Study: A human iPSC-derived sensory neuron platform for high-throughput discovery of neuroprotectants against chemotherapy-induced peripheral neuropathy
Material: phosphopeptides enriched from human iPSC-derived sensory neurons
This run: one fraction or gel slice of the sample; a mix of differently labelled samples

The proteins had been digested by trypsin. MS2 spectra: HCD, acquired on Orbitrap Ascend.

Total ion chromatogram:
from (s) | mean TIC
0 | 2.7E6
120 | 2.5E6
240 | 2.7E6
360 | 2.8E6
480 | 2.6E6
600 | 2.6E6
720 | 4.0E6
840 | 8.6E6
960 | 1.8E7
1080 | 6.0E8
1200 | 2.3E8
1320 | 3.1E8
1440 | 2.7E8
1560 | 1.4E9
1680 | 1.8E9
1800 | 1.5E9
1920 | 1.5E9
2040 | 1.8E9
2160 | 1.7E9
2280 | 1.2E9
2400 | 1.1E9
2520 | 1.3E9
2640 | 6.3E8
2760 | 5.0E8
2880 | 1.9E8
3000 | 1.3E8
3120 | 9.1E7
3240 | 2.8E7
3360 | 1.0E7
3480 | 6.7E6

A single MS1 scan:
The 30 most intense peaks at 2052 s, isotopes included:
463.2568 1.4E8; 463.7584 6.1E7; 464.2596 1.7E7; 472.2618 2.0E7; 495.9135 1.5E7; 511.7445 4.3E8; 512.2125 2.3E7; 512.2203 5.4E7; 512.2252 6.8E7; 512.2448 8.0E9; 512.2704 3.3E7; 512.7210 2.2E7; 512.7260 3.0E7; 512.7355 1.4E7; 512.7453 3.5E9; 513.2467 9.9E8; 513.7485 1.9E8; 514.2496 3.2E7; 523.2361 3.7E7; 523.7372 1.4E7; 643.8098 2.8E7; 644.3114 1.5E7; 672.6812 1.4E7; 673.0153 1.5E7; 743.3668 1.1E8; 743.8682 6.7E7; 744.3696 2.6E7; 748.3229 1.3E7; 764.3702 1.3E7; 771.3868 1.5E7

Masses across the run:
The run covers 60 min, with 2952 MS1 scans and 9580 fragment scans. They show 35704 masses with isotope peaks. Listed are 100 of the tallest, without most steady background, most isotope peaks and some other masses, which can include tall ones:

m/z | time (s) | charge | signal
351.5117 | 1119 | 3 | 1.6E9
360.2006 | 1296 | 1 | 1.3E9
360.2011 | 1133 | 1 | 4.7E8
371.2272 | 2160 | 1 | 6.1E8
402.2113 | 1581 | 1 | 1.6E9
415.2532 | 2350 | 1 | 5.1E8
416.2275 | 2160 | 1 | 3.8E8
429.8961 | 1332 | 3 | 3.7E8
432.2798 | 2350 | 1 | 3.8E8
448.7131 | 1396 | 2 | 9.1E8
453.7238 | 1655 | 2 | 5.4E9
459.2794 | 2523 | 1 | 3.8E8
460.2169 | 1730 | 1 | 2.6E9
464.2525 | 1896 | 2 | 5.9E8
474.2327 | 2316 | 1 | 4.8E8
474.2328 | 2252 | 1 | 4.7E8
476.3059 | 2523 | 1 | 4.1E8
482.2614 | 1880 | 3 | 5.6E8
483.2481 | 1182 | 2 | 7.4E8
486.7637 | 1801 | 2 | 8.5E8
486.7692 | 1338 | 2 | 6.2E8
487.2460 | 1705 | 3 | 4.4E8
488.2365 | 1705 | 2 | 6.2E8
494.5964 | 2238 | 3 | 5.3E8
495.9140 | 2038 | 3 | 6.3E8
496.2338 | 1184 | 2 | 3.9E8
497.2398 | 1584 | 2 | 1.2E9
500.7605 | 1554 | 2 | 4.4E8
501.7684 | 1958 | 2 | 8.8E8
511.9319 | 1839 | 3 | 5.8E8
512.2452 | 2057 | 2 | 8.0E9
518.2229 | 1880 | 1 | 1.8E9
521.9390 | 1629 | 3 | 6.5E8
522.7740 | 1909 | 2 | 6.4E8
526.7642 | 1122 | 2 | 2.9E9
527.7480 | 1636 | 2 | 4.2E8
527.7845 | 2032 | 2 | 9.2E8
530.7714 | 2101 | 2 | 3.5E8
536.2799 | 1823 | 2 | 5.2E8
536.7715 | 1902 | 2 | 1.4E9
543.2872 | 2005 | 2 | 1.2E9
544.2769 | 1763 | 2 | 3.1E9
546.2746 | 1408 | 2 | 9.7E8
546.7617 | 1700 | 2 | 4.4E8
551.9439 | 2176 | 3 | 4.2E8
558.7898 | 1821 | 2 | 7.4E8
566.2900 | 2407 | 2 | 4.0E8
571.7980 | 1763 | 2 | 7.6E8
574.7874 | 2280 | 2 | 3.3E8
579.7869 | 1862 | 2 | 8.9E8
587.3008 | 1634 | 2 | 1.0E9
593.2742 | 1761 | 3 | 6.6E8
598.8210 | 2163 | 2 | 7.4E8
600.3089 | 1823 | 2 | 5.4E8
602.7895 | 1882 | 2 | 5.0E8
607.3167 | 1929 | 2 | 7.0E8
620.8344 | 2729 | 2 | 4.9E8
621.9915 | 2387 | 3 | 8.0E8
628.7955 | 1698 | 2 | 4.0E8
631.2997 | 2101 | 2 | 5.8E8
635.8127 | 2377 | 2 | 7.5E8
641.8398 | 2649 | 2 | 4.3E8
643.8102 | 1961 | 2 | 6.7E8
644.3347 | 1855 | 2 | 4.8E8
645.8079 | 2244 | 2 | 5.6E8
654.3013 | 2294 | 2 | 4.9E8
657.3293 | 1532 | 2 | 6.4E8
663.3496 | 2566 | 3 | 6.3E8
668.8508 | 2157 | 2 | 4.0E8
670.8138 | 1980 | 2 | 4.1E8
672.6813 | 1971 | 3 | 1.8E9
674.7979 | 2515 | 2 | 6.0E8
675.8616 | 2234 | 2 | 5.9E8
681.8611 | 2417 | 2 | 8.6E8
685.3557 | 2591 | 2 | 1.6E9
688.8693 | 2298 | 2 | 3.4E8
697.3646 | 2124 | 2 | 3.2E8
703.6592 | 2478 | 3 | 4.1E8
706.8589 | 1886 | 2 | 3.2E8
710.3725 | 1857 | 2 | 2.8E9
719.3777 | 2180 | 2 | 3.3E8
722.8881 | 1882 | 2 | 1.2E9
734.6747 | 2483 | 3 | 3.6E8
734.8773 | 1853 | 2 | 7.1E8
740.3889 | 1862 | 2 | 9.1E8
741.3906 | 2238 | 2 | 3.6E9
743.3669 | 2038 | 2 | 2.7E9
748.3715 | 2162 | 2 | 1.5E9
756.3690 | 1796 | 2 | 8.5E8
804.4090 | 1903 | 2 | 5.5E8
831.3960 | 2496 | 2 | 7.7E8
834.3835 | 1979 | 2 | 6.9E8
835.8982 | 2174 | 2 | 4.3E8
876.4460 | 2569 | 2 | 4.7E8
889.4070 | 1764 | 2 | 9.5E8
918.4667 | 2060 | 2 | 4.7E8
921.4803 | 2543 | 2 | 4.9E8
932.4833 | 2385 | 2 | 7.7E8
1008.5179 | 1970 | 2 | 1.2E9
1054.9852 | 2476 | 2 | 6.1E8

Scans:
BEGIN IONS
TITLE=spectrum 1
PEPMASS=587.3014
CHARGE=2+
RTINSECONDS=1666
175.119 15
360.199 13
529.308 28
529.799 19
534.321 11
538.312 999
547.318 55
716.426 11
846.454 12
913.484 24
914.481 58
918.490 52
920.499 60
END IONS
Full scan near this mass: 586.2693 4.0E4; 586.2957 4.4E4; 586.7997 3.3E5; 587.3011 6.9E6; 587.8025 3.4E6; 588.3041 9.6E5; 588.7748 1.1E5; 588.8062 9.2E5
Matched peaks: y1 at 175.12 | y3 at 360.20 | b2 at 534.32 | precursor-H3PO4^2 at 538.31 | b4-H3PO4 at 716.43
Rank 1: [TMTpro]-TQLS[Phospho]QGR
Reliability: highly likely
From: Protein LSM14 homolog A (LSM14A, Q8ND56)

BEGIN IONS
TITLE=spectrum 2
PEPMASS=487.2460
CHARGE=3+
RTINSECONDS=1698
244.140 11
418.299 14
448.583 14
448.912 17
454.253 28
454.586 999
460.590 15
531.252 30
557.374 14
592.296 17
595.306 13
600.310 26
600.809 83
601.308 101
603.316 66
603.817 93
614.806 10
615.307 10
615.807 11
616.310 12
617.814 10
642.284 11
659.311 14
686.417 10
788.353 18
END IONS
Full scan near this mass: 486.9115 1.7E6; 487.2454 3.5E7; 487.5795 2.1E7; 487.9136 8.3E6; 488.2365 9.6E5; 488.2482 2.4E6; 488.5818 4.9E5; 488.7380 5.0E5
Matched peaks: y2-H3PO4 at 244.14 | b1 at 418.30 | precursor-H3PO4^3 at 454.59 | y5-H3PO4 at 531.25 | b2-NH3 at 557.37 | y6-H3PO4 at 659.31 | b3-NH3 at 686.42 | y7-H3PO4 at 788.35
Rank 1: [TMTpro]-LREQGTES[Phospho]R
Reliability: highly likely
Alternatives: [TMTpro]-LREQGT[Phospho]ESR (less likely)
From: Lamina-associated polypeptide 2, isoforms beta/gamma (TMPO, P42167)

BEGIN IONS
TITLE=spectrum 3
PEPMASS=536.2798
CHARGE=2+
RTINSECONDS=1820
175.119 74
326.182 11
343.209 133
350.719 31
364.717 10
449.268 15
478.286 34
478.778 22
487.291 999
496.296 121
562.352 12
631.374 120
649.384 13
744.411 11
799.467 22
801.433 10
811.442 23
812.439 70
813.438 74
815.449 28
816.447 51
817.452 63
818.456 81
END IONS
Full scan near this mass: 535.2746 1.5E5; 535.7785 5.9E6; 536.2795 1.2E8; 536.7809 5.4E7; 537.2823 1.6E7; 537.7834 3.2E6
Matched peaks: y1 at 175.12 | y3-NH3 at 326.18 | y3 at 343.21 | b2 at 449.27 | precursor-H3PO4^2 at 487.29 | b3 at 562.35 | b4-H3PO4 at 631.37 | b6-H3PO4 at 799.47
Rank 1: [TMTpro]-GSLS[Phospho]PAR
Reliability: highly likely
From: Zinc finger protein 609 (ZNF609, O15014) (or a close relative)

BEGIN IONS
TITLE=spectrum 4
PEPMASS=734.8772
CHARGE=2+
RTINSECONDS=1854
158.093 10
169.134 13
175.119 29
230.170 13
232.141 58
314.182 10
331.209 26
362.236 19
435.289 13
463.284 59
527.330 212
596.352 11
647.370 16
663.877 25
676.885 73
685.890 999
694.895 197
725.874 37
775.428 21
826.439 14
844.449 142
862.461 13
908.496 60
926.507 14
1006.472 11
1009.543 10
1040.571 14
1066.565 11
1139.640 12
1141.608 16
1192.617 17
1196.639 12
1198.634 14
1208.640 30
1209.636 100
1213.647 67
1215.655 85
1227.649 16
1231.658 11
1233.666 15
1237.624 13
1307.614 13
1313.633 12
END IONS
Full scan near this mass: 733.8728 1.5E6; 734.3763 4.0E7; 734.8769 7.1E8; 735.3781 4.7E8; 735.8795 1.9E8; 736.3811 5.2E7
Matched peaks: y1-NH3 at 158.09 | y1 at 175.12 | y2 at 232.14 | y3-NH3 at 314.18 | y3 at 331.21 | b1 at 362.24 | a2 at 435.29 | b2 at 463.28 | y5 at 527.33 | y6-H3PO4 at 596.35 | b4 at 647.37 | precursor-H3PO4^2 at 685.89 | precursor-H2O^2 at 725.87 | b5 at 775.43 | b6-H3PO4 at 844.45 | y9-H3PO4 at 908.50 | y9 at 1006.47 | y10-H3PO4 at 1009.54 | b8-H3PO4 at 1040.57 | b9-H3PO4 at 1139.64 | b9 at 1237.62
Rank 1: [TMTpro]-GTPSQS[Phospho]PVVGR
Reliability: almost certain
From: Arf-GAP domain and FG repeat-containing protein 1 (AGFG1, P52594)

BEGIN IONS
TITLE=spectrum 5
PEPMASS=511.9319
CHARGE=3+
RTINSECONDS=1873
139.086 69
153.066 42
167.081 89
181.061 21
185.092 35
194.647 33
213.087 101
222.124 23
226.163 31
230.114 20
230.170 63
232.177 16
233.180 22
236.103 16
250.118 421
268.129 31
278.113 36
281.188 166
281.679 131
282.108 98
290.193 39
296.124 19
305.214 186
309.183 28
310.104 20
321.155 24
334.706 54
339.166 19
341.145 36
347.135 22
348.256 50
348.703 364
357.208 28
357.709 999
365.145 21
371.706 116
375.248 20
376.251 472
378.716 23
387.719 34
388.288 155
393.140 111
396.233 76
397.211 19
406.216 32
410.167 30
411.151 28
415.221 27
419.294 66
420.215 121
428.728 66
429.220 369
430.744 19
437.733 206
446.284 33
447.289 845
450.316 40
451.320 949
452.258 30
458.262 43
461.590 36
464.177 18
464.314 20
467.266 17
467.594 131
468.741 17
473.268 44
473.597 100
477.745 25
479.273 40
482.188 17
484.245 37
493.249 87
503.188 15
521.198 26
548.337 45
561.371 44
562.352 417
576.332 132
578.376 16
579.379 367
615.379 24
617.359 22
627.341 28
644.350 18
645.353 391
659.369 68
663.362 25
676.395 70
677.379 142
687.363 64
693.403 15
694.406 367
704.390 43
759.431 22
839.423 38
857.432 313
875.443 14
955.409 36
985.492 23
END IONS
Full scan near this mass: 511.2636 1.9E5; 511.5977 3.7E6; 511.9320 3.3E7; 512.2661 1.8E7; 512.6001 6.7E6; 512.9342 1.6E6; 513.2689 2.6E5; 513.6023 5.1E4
Matched peaks: internal PD-CO at 185.09 | internal PD at 213.09 | y1^2 at 226.16 | y2-NH3^2 at 281.68 | y2^2 at 290.19 | cleaved tag at 305.21 | internal PDQ at 341.15 | a1 at 348.26 | b1 at 376.25 | y4-NH3^2 at 387.72 | y4^2 at 396.23 | a2 at 419.29 | y5-H3PO4^2 at 430.74 | b2 at 447.29 | y1 at 451.32 | precursor-H3PO4^3 at 479.27 | a3 at 548.34 | y2-H2O at 561.37 | y2-NH3 at 562.35 | b3 at 576.33 | y2 at 579.38 | b4-H3PO4 at 645.35 | y3-H2O at 676.40 | y3-NH3 at 677.38 | y3 at 694.41 | b6-H3PO4 at 857.43 | b6 at 955.41 | b7-H3PO4 at 985.49
Rank 1: [TMTpro]-AAES[Phospho]PDQK[TMTpro]
Reliability: almost certain
From: Monocarboxylate transporter 1 (SLC16A1, P53985)

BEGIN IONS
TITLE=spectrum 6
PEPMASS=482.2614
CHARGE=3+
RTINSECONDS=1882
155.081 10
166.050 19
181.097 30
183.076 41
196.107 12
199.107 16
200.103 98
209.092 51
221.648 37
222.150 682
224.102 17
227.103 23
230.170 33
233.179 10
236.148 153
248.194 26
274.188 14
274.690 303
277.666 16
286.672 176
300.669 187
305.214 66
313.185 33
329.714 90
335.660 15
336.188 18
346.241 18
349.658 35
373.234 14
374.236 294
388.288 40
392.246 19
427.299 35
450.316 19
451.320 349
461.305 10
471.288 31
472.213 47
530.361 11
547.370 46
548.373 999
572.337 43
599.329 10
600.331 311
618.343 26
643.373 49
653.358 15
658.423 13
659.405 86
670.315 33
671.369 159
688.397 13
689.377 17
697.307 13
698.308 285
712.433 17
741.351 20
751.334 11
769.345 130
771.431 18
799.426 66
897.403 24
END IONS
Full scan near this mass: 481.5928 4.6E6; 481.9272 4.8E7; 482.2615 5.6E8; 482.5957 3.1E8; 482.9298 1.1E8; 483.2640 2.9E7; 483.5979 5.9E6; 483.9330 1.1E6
Matched peaks: internal PE-CO at 199.11 | internal AQ at 200.10 | internal PE-H2O at 209.09 | internal PE at 227.10 | y2^2 at 274.69 | cleaved tag at 305.21 | y4^2 at 374.24 | y1 at 451.32 | b2-H3PO4 at 471.29 | b1 at 472.21 | y2-H2O at 530.36 | y2 at 548.37 | b3-H3PO4 at 600.33 | y3-H2O at 658.42 | y3-NH3 at 659.41 | a3 at 670.32 | b4-H3PO4 at 671.37 | b3 at 698.31 | a4 at 741.35 | b4-H2O at 751.33 | b4 at 769.35 | b5-H3PO4 at 799.43 | b5 at 897.40
Rank 1: [TMTpro]-S[Phospho]PEAQPK[TMTpro]
Reliability: almost certain
From: Double-stranded RNA-specific adenosine deaminase (ADAR, P55265)

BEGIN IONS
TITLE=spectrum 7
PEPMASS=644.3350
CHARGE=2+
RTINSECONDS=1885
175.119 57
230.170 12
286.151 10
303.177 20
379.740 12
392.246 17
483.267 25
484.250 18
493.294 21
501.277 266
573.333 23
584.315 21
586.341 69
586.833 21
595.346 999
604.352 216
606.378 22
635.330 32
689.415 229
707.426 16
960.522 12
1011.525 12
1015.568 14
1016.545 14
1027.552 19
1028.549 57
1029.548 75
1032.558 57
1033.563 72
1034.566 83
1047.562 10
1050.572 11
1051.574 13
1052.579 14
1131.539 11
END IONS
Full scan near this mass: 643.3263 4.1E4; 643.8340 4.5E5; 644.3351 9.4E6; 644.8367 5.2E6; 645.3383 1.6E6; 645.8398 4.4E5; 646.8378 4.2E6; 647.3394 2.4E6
Matched peaks: y1 at 175.12 | y2-NH3 at 286.15 | y2 at 303.18 | b1 at 392.25 | y4-H2O at 483.27 | y4-NH3 at 484.25 | b2 at 493.29 | y4 at 501.28 | y5-H3PO4 at 584.32 | precursor-H3PO4^2 at 595.35 | b3 at 606.38 | precursor-H2O^2 at 635.33 | b4-H3PO4 at 689.42 | b7-H3PO4 at 1015.57
Rank 1: [TMTpro]-STLT[Phospho]PTQR
Reliability: almost certain
From: Nuclear receptor corepressor 1 (NCOR1, O75376)

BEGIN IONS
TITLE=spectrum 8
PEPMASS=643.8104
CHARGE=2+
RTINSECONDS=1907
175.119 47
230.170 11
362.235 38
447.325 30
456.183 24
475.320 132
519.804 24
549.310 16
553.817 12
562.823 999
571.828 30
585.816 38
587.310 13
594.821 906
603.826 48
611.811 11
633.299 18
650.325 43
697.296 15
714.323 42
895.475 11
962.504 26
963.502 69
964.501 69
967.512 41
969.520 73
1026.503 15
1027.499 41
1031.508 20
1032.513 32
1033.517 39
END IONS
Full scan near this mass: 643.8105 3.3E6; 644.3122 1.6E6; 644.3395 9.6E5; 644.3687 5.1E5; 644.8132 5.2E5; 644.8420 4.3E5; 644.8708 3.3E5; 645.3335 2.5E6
Matched peaks: y1 at 175.12 | b1 at 362.24 | a2 at 447.33 | b2 at 475.32 | precursor-H3PO4^2 at 594.82 | precursor-CH4SO^2 at 611.81 | y6-H3PO4 at 714.32
Rank 1: [TMTpro]-GLPPS[Phospho]M[Oxidation]ER
Reliability: highly likely
From: RNA-binding motif protein, X chromosome (RBMX, P38159)

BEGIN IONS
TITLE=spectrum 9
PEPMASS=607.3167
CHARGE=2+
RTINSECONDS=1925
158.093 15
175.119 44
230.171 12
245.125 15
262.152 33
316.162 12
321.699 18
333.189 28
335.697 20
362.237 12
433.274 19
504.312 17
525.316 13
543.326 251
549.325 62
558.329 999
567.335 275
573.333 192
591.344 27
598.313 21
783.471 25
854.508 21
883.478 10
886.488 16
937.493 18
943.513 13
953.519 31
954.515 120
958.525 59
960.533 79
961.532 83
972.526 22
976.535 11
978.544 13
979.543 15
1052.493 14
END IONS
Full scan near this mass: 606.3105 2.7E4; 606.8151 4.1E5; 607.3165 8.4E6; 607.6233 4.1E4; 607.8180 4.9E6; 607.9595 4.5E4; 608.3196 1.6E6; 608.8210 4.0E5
Matched peaks: y1-NH3 at 158.09 | y1 at 175.12 | y2-NH3 at 245.13 | y2 at 262.15 | y3-NH3 at 316.16 | y3 at 333.19 | b1 at 362.24 | b2 at 433.27 | b3 at 504.31 | y5-H2O at 525.32 | y5 at 543.33 | precursor-H3PO4^2 at 558.33 | b4-H3PO4 at 573.33 | precursor-H2O^2 at 598.31 | b6-H3PO4 at 783.47 | b7-H3PO4 at 854.51
Rank 1: [TMTpro]-GAAS[Phospho]PLASR
Reliability: almost certain
From: Protocadherin gamma-C3 (PCDHGC3, Q9UN70)

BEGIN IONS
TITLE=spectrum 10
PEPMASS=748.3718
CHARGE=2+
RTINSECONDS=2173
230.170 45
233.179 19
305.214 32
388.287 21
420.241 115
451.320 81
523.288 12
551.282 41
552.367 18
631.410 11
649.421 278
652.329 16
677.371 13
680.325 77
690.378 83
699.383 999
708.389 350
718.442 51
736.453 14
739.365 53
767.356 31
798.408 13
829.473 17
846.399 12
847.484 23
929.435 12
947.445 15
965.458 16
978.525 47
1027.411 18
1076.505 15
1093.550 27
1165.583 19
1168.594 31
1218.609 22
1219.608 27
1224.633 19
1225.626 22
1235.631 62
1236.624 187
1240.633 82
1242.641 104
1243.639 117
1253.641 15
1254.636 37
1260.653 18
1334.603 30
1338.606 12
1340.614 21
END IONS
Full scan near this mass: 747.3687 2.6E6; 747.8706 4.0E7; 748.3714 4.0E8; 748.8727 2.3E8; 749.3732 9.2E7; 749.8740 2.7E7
Matched peaks: cleaved tag at 305.21 | b1 at 420.24 | y1 at 451.32 | a2 at 523.29 | b2 at 551.28 | y2 at 552.37 | y3-H2O at 631.41 | y3 at 649.42 | a3 at 652.33 | b3 at 680.33 | precursor-H3PO4^2 at 699.38 | y4-H3PO4 at 718.44 | precursor-H2O^2 at 739.37 | y4-H2O at 798.41 | b5-H3PO4 at 846.40 | y5-H3PO4 at 847.48 | b6-H3PO4 at 947.45 | y6-H3PO4 at 978.53 | b6-H2O at 1027.41 | y6 at 1076.51
Rank 1: [TMTpro]-DMES[Phospho]PTK[TMTpro]
Reliability: almost certain
From: Microtubule-associated protein 4 (MAP4, P27816)

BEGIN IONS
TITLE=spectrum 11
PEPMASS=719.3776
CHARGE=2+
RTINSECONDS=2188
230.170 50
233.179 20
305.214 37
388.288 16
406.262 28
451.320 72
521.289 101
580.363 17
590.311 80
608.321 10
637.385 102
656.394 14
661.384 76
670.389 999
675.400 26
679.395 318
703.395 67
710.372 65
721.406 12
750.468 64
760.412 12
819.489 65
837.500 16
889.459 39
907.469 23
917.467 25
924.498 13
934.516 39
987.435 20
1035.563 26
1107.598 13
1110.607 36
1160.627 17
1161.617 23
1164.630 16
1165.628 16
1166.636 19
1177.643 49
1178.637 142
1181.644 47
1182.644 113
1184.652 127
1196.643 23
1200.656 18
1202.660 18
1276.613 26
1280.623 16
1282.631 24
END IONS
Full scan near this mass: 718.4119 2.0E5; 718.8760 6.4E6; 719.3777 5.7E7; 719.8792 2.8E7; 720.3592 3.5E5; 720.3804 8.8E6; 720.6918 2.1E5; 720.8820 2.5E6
Matched peaks: cleaved tag at 305.21 | b1 at 406.26 | y1 at 451.32 | b2 at 521.29 | y2 at 580.36 | b3-H3PO4 at 590.31 | y3 at 637.39 | precursor-H3PO4^2 at 670.39 | b4-H3PO4 at 703.40 | precursor-H2O^2 at 710.37 | y4 at 750.47 | b5-H3PO4 at 760.41 | y5-H3PO4 at 819.49 | b6-H3PO4 at 889.46 | y5 at 917.47 | y6-H3PO4 at 934.52 | b6 at 987.44
Rank 1: [TMTpro]-TDS[Phospho]IGEK[TMTpro]
Reliability: almost certain
From: Protein MON2 homolog (MON2, Q7Z3U7)

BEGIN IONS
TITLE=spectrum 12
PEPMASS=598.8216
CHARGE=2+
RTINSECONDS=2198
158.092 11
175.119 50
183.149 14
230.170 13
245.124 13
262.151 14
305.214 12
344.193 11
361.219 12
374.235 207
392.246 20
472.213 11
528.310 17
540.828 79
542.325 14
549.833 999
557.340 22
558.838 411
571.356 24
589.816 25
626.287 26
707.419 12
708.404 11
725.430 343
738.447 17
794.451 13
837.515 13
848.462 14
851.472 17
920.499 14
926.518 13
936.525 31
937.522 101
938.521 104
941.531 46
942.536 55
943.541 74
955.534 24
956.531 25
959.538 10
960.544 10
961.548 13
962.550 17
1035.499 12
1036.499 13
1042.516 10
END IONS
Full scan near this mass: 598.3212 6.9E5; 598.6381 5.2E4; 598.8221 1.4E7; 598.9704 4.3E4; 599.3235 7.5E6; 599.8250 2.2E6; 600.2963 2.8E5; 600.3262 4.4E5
Matched peaks: y1-NH3 at 158.09 | y1 at 175.12 | y2-NH3 at 245.12 | y2 at 262.15 | cleaved tag at 305.21 | y3-NH3 at 344.19 | y3 at 361.22 | b1 at 472.21 | b3-H3PO4 at 528.31 | precursor-H3PO4^2 at 549.83 | y5 at 571.36 | precursor-H2O^2 at 589.82 | b3 at 626.29 | y7-H2O at 707.42 | y7-NH3 at 708.40 | y7 at 725.43 | b5-H3PO4 at 738.45 | b6-H3PO4 at 837.52
Rank 1: [TMTpro]-S[Phospho]PGPIVSR
Reliability: almost certain
From: Zinc finger C3HC-type protein 1 (ZC3HC1, Q86WB0)

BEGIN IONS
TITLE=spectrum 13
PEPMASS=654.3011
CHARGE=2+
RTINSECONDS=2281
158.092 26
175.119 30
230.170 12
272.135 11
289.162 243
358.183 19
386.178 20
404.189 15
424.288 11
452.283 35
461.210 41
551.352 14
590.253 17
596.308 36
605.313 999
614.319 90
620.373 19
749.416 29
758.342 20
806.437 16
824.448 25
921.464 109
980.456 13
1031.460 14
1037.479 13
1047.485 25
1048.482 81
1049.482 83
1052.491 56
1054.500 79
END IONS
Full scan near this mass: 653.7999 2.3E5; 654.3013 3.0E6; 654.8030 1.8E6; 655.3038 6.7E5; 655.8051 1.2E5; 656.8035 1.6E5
Matched peaks: y1-NH3 at 158.09 | y1 at 175.12 | y3-NH3 at 272.14 | y3 at 289.16 | y4-H2O at 386.18 | y4 at 404.19 | a1 at 424.29 | b1 at 452.28 | y5 at 461.21 | b2 at 551.35 | y6 at 590.25 | precursor-H3PO4^2 at 605.31 | b3-H3PO4 at 620.37 | b4-H3PO4 at 749.42 | y8-H3PO4 at 758.34 | b5-H3PO4 at 806.44 | b6-H3PO4 at 921.46
Rank 1: [TMTpro]-FVS[Phospho]EGDGGR
Reliability: almost certain
From: Programmed cell death protein 4 (PDCD4, Q53EL6)

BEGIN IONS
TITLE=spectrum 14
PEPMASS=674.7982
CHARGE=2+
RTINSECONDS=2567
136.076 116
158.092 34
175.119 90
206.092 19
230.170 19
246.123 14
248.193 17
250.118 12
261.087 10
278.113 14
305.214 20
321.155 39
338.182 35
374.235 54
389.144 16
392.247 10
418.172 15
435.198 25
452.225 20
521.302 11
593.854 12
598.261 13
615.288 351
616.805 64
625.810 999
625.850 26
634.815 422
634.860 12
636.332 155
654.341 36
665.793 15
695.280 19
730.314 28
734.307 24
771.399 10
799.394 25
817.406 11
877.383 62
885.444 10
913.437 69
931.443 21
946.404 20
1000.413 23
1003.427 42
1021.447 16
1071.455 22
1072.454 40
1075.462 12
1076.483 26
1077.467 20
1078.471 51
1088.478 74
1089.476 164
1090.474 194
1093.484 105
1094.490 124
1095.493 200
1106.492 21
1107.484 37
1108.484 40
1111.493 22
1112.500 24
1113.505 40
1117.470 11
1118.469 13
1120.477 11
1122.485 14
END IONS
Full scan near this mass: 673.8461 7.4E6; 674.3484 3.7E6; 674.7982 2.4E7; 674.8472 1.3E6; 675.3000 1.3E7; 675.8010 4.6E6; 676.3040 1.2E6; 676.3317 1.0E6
Matched peaks: imm. Y at 136.08 | y1-NH3 at 158.09 | y1 at 175.12 | internal YN-CO at 250.12 | internal YN at 278.11 | cleaved tag at 305.21 | y2-NH3 at 321.16 | y2 at 338.18 | y3-NH3 at 435.20 | y3 at 452.23 | b2-H3PO4 at 521.30 | y4-NH3 at 598.26 | y4 at 615.29 | precursor-H3PO4^2 at 625.81 | b3-H3PO4 at 636.33 | precursor-H2O^2 at 665.79 | y5 at 730.31 | b3 at 734.31 | b4-H3PO4 at 799.39 | y6 at 877.38 | b5-H3PO4 at 913.44
Rank 1: [TMTpro]-S[Phospho]FDYNYR
Reliability: almost certain
From: Serine/arginine-rich splicing factor 10 (SRSF10, O75494)

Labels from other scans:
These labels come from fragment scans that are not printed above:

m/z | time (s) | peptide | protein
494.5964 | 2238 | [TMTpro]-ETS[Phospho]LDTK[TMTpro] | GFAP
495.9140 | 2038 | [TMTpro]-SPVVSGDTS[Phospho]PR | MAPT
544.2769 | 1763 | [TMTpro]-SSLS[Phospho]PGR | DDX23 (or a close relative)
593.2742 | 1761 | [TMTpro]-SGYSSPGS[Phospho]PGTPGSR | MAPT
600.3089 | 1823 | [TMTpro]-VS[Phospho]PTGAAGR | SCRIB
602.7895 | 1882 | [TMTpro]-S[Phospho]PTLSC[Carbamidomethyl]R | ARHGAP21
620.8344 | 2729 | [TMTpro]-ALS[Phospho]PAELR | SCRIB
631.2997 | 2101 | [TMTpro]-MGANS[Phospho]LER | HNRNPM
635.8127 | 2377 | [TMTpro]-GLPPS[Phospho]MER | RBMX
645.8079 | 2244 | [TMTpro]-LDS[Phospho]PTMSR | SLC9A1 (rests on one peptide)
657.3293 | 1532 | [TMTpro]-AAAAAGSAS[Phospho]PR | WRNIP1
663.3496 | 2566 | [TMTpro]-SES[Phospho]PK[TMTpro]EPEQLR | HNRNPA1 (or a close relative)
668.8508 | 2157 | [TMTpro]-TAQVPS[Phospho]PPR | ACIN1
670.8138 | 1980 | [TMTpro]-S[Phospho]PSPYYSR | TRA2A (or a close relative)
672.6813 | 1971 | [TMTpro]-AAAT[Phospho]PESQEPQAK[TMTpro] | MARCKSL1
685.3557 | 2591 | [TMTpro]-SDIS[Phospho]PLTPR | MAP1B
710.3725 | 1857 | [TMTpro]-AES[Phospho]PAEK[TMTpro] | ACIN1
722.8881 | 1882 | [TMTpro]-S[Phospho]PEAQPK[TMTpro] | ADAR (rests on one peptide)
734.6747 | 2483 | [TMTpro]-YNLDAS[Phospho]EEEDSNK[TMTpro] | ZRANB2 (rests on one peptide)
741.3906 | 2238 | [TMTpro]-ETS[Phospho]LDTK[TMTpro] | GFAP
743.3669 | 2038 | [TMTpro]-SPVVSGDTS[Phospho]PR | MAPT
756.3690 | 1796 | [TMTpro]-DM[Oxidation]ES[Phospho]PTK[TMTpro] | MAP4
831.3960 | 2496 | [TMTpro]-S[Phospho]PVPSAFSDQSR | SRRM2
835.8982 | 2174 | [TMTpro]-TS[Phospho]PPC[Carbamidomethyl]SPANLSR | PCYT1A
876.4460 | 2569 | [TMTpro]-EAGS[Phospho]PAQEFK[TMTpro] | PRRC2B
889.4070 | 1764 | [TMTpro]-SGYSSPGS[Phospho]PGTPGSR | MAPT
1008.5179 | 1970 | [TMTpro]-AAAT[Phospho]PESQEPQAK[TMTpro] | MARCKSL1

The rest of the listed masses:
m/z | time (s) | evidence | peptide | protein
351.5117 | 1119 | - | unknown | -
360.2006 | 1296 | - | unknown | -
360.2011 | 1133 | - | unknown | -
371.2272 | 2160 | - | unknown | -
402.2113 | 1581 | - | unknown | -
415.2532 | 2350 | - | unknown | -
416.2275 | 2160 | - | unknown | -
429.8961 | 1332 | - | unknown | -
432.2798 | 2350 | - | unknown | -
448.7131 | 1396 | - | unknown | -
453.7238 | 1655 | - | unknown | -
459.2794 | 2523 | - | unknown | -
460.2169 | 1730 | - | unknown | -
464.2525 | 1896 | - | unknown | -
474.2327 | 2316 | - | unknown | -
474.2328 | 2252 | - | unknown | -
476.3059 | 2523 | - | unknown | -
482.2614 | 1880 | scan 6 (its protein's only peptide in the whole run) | [TMTpro]-S[Phospho]PEAQPK[TMTpro] | ADAR (rests on one peptide)
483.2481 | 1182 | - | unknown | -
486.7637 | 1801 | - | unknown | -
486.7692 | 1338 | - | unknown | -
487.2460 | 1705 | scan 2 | [TMTpro]-LREQGTES[Phospho]R (site uncertain) | TMPO
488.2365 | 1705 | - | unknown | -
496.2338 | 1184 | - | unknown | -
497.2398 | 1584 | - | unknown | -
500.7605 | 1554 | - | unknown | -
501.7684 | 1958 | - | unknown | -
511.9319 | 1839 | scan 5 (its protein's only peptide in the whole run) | [TMTpro]-AAES[Phospho]PDQK[TMTpro] | SLC16A1 (rests on one peptide)
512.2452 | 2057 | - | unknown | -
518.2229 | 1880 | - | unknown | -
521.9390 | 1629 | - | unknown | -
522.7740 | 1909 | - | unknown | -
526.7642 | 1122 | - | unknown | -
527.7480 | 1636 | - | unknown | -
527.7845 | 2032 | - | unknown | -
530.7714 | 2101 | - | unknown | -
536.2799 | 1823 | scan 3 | [TMTpro]-GSLS[Phospho]PAR | ZNF609 (or a close relative)
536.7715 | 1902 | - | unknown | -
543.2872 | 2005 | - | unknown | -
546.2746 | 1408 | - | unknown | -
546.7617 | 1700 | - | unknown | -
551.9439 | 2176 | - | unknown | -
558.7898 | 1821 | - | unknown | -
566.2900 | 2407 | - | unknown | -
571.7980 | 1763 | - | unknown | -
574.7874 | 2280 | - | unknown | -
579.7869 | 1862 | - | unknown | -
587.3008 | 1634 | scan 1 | [TMTpro]-TQLS[Phospho]QGR | LSM14A
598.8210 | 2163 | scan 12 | [TMTpro]-S[Phospho]PGPIVSR | ZC3HC1
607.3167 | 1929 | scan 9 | [TMTpro]-GAAS[Phospho]PLASR | PCDHGC3
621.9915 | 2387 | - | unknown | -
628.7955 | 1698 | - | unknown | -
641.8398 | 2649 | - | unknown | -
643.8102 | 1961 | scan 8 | [TMTpro]-GLPPS[Phospho]M[Oxidation]ER | RBMX
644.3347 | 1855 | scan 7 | [TMTpro]-STLT[Phospho]PTQR | NCOR1
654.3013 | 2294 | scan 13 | [TMTpro]-FVS[Phospho]EGDGGR | PDCD4
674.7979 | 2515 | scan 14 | [TMTpro]-S[Phospho]FDYNYR | SRSF10
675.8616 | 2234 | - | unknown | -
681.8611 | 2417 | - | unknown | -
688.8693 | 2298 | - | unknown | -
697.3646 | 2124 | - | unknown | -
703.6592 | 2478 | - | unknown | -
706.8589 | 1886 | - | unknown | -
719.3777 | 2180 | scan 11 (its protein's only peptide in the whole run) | [TMTpro]-TDS[Phospho]IGEK[TMTpro] | MON2 (rests on one peptide)
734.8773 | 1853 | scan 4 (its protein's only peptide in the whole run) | [TMTpro]-GTPSQS[Phospho]PVVGR | AGFG1 (rests on one peptide)
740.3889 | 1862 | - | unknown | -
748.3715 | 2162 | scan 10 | [TMTpro]-DMES[Phospho]PTK[TMTpro] | MAP4
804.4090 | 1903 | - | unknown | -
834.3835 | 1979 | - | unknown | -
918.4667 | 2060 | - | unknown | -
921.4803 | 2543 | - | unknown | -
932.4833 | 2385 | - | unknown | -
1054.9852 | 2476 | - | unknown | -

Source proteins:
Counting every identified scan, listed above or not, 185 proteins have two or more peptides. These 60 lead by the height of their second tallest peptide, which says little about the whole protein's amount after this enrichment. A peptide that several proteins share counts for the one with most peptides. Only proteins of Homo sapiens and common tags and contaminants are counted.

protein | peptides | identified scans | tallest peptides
Microtubule-associated protein tau (MAPT, P10636) | 2 | 25 | 2.7E9 9.5E8
Protein scribble homolog (SCRIB, Q14160) | 5 | 31 | 5.4E8 4.9E8 2.6E7
Apoptotic chromatin condensation inducer in the nucleus (ACIN1, Q9UKV3) | 3 | 38 | 2.8E9 4.0E8 0
Protein PRRC2B (PRRC2B, Q5JSZ5) | 2 | 9 | 4.7E8 2.0E8
Serine/arginine repetitive matrix protein 2 (SRRM2, Q9UQ35) | 42 | 188 | 7.7E8 1.9E8 9.4E7
Splicing factor 3B subunit 1 (SF3B1, O75533) | 3 | 16 | 2.4E8 1.1E8 1.6E6
Microtubule-associated protein 1B (MAP1B, P46821) | 16 | 52 | 1.6E9 9.4E7 3.3E7
Heterogeneous nuclear ribonucleoprotein A3 (HNRNPA3, P51991) | 2 | 10 | 2.7E8 9.4E7
Microtubule-associated protein 2 (MAP2, P11137) | 9 | 24 | 1.2E8 8.9E7 2.3E7
Serine/threonine-protein kinase DCLK2 (DCLK2, Q8N568) | 3 | 18 | 2.8E8 8.1E7 2.4E6
Transcription intermediary factor 1-beta (TRIM28, Q13263) | 5 | 11 | 1.5E8 5.2E7 1.4E7
Nuclear receptor corepressor 1 (NCOR1, O75376) | 3 | 13 | 4.8E8 4.2E7 3.0E6
Electrogenic sodium bicarbonate cotransporter 1 (SLC4A4, Q9Y6R1) | 2 | 20 | 9.7E8 3.1E7
Catenin delta-2 (CTNND2, Q9UQB3) | 9 | 26 | 3.5E7 2.6E7 2.9E6
Prelamin-A/C (LMNA, P02545) | 3 | 11 | 8.4E7 2.6E7 0
Heat shock protein HSP 90-beta (HSP90AB1, P08238) | 3 | 12 | 1.1E8 2.1E7 7.3E6
MAP7 domain-containing protein 1 (MAP7D1, Q3KQU3) | 4 | 6 | 7.3E7 2.0E7 3.5E6
Heterogeneous nuclear ribonucleoprotein M (HNRNPM, P52272) | 2 | 13 | 5.8E8 1.9E7
Microtubule-associated protein 4 (MAP4, P27816) | 3 | 42 | 1.5E9 1.8E7 7.0E5
Glial fibrillary acidic protein (GFAP, P14136) | 7 | 45 | 3.6E9 1.7E7 2.3E6
MARCKS-related protein (MARCKSL1, P49006) | 3 | 27 | 1.8E9 1.6E7 4.0E5
Bcl-2-associated transcription factor 1 (BCLAF1, Q9NYF8) | 8 | 25 | 5.2E8 1.6E7 3.2E6
Rho GTPase-activating protein 21 (ARHGAP21, Q5T5U3) | 4 | 9 | 5.0E8 1.5E7 0
Plectin (PLEC, Q15149) | 5 | 8 | 8.2E7 1.5E7 4.4E6
Neuroblast differentiation-associated protein AHNAK (AHNAK, Q09666) | 3 | 6 | 7.2E7 1.4E7 1.9E6
Paralemmin-1 (PALM, O75781) | 4 | 10 | 7.4E7 1.3E7 1.1E7
Thyroid hormone receptor-associated protein 3 (THRAP3, Q9Y2W1) | 8 | 15 | 4.1E7 1.2E7 8.7E6
RNA-binding protein 8A (RBM8A, Q9Y5S9) | 3 | 3 | 3.0E7 1.2E7 8.2E4
RNA-binding protein 14 (RBM14, Q96PK6) | 3 | 10 | 1.3E7 1.1E7 4.0E5
Cdc42 effector protein 4 (CDC42EP4, Q9H3Q1) | 6 | 8 | 1.3E8 1.1E7 4.2E6
Probable ATP-dependent RNA helicase DDX23 (DDX23, Q9BUQ8) | 2 | 45 | 3.1E9 1.0E7
Serine/threonine-protein kinase PRP4 homolog (PRP4K, Q13523) | 2 | 4 | 2.1E7 1.0E7
Dihydropyrimidinase-related protein 2 (DPYSL2, Q16555) | 2 | 7 | 1.1E8 9.2E6
Heterogeneous nuclear ribonucleoproteins A2/B1 (HNRNPA2B1, P22626) | 2 | 2 | 1.9E7 9.2E6
GAS2-like protein 1 (GAS2L1, Q99501) | 2 | 4 | 8.0E7 8.4E6
Hepatic and glial cell adhesion molecule (HEPACAM, Q14CZ8) | 4 | 24 | 1.8E8 7.4E6 0
Cyclin-dependent kinase 11A (CDK11A, Q9UQ88) (or a close relative) | 2 | 17 | 3.4E7 7.0E6
RNA-binding motif protein, X chromosome (RBMX, P38159) | 5 | 42 | 7.5E8 5.7E6 2.5E6
DDB1- and CUL4-associated factor 5 (DCAF5, Q96JK2) | 2 | 4 | 5.6E6 5.4E6
Serine/threonine-protein kinase DCLK1 (DCLK1, O15075) | 2 | 19 | 1.2E8 5.1E6
Sodium/potassium-transporting ATPase subunit alpha-1 (ATP1A1, P05023) | 2 | 3 | 5.5E6 5.1E6
CLIP-associating protein 2 (CLASP2, O75122) | 3 | 4 | 6.2E6 5.0E6 1.3E6
Cytospin-B (SPECC1, Q5M775) | 2 | 4 | 2.2E7 5.0E6
Microtubule-associated protein 1S (MAP1S, Q66K74) | 2 | 3 | 4.8E6 4.4E6
Bromodomain-containing protein 3 (BRD3, Q15059) | 2 | 6 | 4.7E7 4.3E6
Calnexin (CANX, P27824) | 2 | 5 | 1.0E7 4.3E6
Serine/arginine repetitive matrix protein 1 (SRRM1, Q8IYB3) | 15 | 34 | 1.7E7 4.2E6 3.5E6
Nipped-B-like protein (NIPBL, Q6KC79) | 4 | 21 | 5.2E7 4.1E6 5.5E5
Serine/arginine-rich splicing factor 9 (SRSF9, Q13242) | 2 | 14 | 4.8E9 4.1E6
Actin-binding LIM protein 1 (ABLIM1, O14639) | 4 | 7 | 4.5E7 3.9E6 3.8E6
182 kDa tankyrase-1-binding protein (TNKS1BP1, Q9C0C2) | 3 | 3 | 3.9E6 3.8E6 1.6E6
RNA-binding protein 15 (RBM15, Q96T37) | 2 | 4 | 4.1E6 3.7E6
Catenin delta-1 (CTNND1, O60716) | 3 | 21 | 8.5E7 3.5E6 0
Zinc finger C3HC-type protein 1 (ZC3HC1, Q86WB0) | 2 | 13 | 7.4E8 3.4E6
Choline-phosphate cytidylyltransferase A (PCYT1A, P49585) | 3 | 21 | 4.3E8 3.2E6 0
Microtubule-actin cross-linking factor 1, isoforms 1/2/3/4/5 (MACF1, Q9UPN3) | 2 | 2 | 1.1E7 3.2E6
ATPase WRNIP1 (WRNIP1, Q96S55) | 2 | 5 | 6.4E8 3.1E6
Splicing regulator ARVCF (ARVCF, O00192) | 4 | 7 | 4.2E6 3.0E6 2.4E6
PC4 and SFRS1-interacting protein (PSIP1, O75475) | 3 | 3 | 9.4E6 3.0E6 0
Rho GTPase-activating protein 31 (ARHGAP31, Q2M1Z3) | 3 | 3 | 3.0E7 2.9E6 0